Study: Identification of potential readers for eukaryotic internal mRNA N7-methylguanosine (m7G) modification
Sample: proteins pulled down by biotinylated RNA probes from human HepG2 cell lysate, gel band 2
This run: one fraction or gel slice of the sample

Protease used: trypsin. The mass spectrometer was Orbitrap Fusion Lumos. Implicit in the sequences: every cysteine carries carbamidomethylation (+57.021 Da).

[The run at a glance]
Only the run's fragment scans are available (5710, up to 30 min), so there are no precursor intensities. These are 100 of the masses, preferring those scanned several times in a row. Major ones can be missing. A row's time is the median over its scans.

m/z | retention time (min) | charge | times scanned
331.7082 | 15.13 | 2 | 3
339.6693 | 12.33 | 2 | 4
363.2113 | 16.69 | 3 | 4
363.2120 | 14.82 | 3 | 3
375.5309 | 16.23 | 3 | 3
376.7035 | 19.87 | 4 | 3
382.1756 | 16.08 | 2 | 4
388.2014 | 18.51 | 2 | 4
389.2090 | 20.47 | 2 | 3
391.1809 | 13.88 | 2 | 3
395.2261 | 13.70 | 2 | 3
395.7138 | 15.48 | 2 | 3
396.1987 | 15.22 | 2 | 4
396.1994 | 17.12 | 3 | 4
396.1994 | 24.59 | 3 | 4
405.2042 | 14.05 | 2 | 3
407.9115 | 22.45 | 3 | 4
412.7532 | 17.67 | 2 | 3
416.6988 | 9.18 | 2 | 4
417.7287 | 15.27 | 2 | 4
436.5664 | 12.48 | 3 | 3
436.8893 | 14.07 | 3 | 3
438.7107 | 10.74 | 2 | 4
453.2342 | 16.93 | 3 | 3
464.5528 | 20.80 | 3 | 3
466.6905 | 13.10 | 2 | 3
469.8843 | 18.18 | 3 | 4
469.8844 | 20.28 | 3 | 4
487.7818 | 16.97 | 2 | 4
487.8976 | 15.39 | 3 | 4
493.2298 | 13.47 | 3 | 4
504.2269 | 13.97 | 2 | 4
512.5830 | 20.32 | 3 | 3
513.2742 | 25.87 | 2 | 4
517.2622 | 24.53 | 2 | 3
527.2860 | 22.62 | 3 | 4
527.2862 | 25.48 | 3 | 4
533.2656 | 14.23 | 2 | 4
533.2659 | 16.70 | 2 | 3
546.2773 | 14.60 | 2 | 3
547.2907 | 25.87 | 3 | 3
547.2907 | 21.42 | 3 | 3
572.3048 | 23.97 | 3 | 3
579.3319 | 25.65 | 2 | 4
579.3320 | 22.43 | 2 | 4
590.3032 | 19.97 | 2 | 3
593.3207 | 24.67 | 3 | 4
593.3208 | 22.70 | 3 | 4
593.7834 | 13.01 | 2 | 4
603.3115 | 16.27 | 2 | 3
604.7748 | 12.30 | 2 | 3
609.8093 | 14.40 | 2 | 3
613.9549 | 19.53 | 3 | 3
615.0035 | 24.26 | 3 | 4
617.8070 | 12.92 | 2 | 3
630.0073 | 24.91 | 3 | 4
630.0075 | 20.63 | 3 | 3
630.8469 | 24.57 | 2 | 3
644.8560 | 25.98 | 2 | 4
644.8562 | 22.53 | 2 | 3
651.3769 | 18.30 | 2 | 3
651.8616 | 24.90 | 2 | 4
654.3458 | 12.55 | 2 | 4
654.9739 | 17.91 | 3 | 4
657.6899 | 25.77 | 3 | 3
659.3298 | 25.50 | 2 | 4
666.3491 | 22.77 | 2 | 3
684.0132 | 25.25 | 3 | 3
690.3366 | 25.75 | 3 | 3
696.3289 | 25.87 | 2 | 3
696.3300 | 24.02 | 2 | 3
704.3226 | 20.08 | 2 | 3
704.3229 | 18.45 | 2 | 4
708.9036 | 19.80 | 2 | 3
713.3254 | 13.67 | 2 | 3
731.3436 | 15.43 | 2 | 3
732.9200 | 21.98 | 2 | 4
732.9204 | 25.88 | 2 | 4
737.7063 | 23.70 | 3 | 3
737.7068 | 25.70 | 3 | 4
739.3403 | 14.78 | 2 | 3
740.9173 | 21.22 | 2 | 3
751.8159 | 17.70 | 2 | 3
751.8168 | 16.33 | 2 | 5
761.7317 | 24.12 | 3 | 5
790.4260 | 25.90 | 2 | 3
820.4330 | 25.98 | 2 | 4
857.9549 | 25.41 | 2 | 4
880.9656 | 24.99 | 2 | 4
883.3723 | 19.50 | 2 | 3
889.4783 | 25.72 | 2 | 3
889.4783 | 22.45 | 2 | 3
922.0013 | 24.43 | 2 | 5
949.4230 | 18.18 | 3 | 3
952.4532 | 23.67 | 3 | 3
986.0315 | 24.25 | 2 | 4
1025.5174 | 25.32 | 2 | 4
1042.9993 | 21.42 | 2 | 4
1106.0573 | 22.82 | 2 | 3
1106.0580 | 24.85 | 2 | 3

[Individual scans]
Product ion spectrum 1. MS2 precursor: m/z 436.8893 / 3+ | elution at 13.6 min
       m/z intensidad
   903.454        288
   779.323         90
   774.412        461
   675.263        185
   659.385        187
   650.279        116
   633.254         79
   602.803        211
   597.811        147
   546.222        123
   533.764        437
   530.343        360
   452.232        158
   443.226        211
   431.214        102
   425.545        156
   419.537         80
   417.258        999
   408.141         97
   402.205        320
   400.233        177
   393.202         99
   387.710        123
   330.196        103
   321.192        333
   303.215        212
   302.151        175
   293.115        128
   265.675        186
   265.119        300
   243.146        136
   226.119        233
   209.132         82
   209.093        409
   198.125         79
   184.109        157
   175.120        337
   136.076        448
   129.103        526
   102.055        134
Hits:
#1 NKYEDEINKR (99%)
What each peak is: 102.055 -> imm. E, 136.076 -> imm. Y, 175.120 -> y1, 209.132 -> y3++, 226.119 -> b2-NH3, 243.146 -> b2, 265.119 -> YE-CO internal, 265.675 -> y4++, 293.115 -> YE internal, 303.215 -> y2, 321.192 -> y5-H2O++, 330.196 -> y5++, 387.710 -> y6++, 400.233 -> y3-NH3, 408.141 -> YED internal, 417.258 -> y3, 431.214 -> parent-NH3+++, 443.226 -> y7-H2O++, 452.232 -> y7++, 530.343 -> y4, 533.764 -> y8++, 597.811 -> y9++, 633.254 -> b5-NH3, 650.279 -> b5, 659.385 -> y5, 774.412 -> y6, 779.323 -> b6, 903.454 -> y7

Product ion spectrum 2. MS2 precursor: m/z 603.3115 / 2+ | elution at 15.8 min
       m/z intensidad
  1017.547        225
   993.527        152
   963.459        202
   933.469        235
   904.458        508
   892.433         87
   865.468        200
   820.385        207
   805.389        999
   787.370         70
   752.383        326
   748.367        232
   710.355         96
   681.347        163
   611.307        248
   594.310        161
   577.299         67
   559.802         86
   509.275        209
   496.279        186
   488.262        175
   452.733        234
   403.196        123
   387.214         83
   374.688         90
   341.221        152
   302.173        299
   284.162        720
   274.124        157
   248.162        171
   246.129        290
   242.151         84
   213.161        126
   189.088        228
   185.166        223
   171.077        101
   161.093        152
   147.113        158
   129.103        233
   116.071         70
Hits:
#1 STLVGHDTFTK (99%)
What each peak is: 129.103 -> y1-H2O, 147.113 -> y1, 161.093 -> a2, 171.077 -> b2-H2O, 189.088 -> b2, 248.162 -> y2, 284.162 -> b3-H2O, 302.173 -> b3, 374.688 -> y6++, 403.196 -> y7++, 452.733 -> y8++, 496.279 -> y4, 509.275 -> y9++, 559.802 -> y10++, 594.310 -> parent-H2O++, 611.307 -> y5, 710.355 -> b7, 748.367 -> y6, 787.370 -> y7-H2O, 805.389 -> y7, 904.458 -> y8, 1017.547 -> y9
Probable second peptide in the scan: VIQIATSSSTAK (2+), giving 213.161 -> b2, 341.221 -> b3, 681.347 -> y7, 752.383 -> y8, 865.468 -> y9, 993.527 -> y10

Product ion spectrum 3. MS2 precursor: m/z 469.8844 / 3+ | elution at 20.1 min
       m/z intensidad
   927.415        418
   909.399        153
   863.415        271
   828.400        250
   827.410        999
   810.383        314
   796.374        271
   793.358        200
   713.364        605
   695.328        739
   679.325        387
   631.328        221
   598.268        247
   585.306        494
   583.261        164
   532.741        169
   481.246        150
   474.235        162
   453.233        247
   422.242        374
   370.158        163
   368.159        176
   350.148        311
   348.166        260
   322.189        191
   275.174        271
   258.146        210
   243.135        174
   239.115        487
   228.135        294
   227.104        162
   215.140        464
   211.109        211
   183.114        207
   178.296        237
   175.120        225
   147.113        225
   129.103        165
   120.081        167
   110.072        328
Hits:
#1 LETHMTPEM[Oxidation]FR (99%)
What each peak is: 110.072 -> imm. H, 120.081 -> imm. F, 175.120 -> y1, 215.140 -> a2, 243.135 -> b2, 322.189 -> y2, 348.166 -> y5++, 350.148 -> ETH-H2O internal, 368.159 -> ETH internal, 370.158 -> THM internal, 481.246 -> b4, 532.741 -> y8++, 583.261 -> y9++, 598.268 -> y4, 631.328 -> y5-CH4SO, 695.328 -> y5, 796.374 -> y6, 810.383 -> b7, 863.415 -> y7-CH4SO, 909.399 -> y7-H2O, 927.415 -> y7

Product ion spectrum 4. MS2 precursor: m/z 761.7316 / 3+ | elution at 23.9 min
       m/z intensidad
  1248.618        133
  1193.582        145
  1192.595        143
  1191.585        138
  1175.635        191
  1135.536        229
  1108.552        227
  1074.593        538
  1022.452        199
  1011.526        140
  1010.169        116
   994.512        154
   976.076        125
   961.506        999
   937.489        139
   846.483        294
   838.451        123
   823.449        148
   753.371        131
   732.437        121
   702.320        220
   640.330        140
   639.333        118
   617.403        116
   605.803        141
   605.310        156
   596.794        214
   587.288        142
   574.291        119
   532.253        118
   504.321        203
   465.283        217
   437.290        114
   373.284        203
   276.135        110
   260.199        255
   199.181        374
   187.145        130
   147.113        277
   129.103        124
Hits:
#1 IITHPNFNGNTLDNDIMLIK (99%)
What each peak is: 129.103 -> y1-H2O, 147.113 -> y1, 187.145 -> y3++, 199.181 -> a2, 260.199 -> y2, 373.284 -> y3, 437.290 -> a4, 465.283 -> b4, 504.321 -> y4, 596.794 -> b11-NH3++, 605.310 -> b11++, 617.403 -> y5, 732.437 -> y6, 823.449 -> b7, 846.483 -> y7, 937.489 -> b8, 961.506 -> y8, 994.512 -> b9, 1074.593 -> y9, 1108.552 -> b10, 1175.635 -> y10, 1191.585 -> b11-H2O, 1192.595 -> b11-NH3

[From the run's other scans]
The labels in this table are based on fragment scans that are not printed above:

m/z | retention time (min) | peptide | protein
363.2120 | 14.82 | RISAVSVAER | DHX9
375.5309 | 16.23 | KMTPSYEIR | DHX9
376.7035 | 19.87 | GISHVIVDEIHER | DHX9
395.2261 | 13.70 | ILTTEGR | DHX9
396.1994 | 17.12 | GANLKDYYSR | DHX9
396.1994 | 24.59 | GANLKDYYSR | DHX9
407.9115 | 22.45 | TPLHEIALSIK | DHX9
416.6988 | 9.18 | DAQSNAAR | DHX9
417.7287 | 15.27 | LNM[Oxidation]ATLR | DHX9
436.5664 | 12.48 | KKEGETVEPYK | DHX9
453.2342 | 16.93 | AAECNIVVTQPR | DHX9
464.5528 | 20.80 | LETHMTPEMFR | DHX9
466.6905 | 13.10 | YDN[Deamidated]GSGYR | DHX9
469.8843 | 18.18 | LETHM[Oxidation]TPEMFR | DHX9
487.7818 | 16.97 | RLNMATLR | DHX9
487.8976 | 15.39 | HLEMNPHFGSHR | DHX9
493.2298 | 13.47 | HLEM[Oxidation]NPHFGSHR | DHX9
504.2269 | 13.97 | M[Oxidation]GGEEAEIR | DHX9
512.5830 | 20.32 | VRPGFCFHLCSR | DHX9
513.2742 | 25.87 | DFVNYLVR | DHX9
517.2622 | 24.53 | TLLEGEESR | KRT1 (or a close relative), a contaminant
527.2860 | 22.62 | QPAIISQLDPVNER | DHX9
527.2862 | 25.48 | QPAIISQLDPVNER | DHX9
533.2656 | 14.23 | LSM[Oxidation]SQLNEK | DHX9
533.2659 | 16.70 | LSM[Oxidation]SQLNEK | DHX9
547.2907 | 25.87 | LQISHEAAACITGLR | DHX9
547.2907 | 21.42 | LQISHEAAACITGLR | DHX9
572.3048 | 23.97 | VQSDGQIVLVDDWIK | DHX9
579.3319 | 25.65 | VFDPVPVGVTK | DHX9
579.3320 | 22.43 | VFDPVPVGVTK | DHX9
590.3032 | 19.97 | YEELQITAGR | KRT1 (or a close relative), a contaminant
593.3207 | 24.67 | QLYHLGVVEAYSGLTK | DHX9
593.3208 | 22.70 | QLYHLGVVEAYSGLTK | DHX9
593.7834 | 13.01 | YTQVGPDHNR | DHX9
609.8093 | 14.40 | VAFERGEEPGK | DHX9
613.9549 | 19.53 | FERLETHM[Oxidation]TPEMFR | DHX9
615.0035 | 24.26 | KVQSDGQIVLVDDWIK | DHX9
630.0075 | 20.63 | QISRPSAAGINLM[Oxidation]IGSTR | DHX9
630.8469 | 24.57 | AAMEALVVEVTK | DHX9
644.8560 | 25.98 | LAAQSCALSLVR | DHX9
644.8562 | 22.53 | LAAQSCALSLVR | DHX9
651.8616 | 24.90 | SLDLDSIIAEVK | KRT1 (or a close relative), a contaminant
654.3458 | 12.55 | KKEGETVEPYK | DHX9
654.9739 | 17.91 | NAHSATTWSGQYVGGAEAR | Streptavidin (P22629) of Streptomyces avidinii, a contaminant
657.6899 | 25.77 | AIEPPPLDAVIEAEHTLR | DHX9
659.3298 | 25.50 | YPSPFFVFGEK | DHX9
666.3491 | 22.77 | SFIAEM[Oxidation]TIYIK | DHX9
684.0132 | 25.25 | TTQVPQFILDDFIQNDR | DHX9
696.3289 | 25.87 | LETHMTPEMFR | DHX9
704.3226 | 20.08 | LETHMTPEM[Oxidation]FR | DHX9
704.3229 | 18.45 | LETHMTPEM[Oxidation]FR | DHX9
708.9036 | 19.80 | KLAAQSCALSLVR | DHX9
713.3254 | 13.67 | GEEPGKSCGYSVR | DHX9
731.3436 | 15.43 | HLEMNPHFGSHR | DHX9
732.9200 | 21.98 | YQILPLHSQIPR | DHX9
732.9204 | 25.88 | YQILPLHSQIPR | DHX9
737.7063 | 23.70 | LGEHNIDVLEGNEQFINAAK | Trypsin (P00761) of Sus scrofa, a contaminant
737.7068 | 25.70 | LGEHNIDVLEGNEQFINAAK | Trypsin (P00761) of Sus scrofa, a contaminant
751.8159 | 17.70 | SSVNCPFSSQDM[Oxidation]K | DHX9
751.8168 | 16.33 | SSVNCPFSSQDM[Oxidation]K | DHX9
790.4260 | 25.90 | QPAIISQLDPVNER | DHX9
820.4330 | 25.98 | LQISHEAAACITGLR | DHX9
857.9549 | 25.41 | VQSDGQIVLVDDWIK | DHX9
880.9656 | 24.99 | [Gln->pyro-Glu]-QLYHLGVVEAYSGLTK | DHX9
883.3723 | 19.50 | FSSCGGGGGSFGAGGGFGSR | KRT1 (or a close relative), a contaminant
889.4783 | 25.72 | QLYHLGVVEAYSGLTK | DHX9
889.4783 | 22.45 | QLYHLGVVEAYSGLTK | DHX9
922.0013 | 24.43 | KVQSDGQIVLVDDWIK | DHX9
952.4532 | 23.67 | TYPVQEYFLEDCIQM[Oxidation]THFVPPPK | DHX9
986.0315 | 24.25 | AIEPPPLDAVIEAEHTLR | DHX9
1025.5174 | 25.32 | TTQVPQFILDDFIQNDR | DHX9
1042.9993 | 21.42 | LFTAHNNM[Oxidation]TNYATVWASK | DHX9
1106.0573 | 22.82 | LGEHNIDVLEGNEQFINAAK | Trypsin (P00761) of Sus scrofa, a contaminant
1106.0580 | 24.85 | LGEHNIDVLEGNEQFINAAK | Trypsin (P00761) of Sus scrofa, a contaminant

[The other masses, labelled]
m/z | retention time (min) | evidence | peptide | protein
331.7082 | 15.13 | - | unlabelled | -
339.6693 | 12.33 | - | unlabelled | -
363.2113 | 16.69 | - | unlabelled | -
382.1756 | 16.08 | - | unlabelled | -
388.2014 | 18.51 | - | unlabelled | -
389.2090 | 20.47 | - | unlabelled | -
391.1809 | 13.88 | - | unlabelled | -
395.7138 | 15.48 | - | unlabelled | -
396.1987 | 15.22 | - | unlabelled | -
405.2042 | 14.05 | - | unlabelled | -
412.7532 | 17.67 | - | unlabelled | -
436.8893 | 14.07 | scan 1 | NKYEDEINKR | KRT1 (or a close relative), a contaminant
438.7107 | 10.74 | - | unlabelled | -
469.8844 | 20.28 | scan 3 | LETHMTPEM[Oxidation]FR | DHX9
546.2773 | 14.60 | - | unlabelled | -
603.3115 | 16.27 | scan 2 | STLVGHDTFTK | Streptavidin (P22629) of Streptomyces avidinii, a contaminant
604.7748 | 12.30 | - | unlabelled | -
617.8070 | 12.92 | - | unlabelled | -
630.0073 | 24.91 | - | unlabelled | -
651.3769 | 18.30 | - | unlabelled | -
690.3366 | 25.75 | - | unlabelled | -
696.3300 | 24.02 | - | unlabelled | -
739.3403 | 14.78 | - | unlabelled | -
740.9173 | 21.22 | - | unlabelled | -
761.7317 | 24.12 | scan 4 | IITHPNFNGNTLDNDIMLIK | Trypsin (P00761) of Sus scrofa, a contaminant
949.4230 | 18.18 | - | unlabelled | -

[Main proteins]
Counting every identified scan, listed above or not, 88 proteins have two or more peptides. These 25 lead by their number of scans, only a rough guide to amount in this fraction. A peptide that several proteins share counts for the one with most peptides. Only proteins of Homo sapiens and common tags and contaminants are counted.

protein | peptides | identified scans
ATP-dependent RNA helicase A (DHX9, Q08211) | 191 | 1135
Cleavage and polyadenylation specificity factor subunit 1 (CPSF1, Q10570) | 62 | 110
ATP-dependent RNA helicase DHX30 (DHX30, Q7L2E3) | 63 | 95
Trypsin (P00761, Sus scrofa), a common contaminant | 10 | 94
DNA topoisomerase 1 (TOP1, P11387) | 45 | 87
Keratin, type II cytoskeletal 1 (KRT1, P04264), a common contaminant | 42 | 87
pre-mRNA 3' end processing protein WDR33 (WDR33, Q9C0J8) | 47 | 84
Pyruvate carboxylase, mitochondrial (PC, P11498) | 52 | 80
DNA-directed RNA polymerase I subunit RPA1 (POLR1A, O95602) | 52 | 74
Acetyl-CoA carboxylase 1 (ACACA, Q13085) | 52 | 62
3'-5' RNA helicase YTHDC2 (YTHDC2, Q9H6S0) | 45 | 62
Double-stranded RNA-specific adenosine deaminase (ADAR, P55265) | 44 | 60
Keratin, type I cytoskeletal 10 (KRT10, P13645), a common contaminant | 30 | 53
Keratin, type I cytoskeletal 9 (KRT9, P35527), a common contaminant | 28 | 47
Keratin, type II cytoskeletal 2 epidermal (KRT2, P35908), a common contaminant | 32 | 45
Interleukin enhancer-binding factor 3 (ILF3, Q12906) | 27 | 42
RNA cytidine acetyltransferase (NAT10, Q9H0A0) | 27 | 39
Myb-binding protein 1A (MYBBP1A, Q9BQG0) | 31 | 35
Endoribonuclease Dicer (DICER1, Q9UPY3) | 28 | 34
Treacle protein (TCOF1, Q13428) | 26 | 34
Splicing factor 3B subunit 1 (SF3B1, O75533) | 25 | 34
Aminopeptidase N (ANPEP, P15144) | 23 | 30
Zinc finger CCCH domain-containing protein 7B (ZC3H7B, Q9UGR2) | 21 | 26
Keratin, type II cytoskeletal 5 (KRT5, P13647), a common contaminant | 18 | 24
Cytosolic carboxypeptidase 1 (AGTPBP1, Q9UPW5) | 20 | 22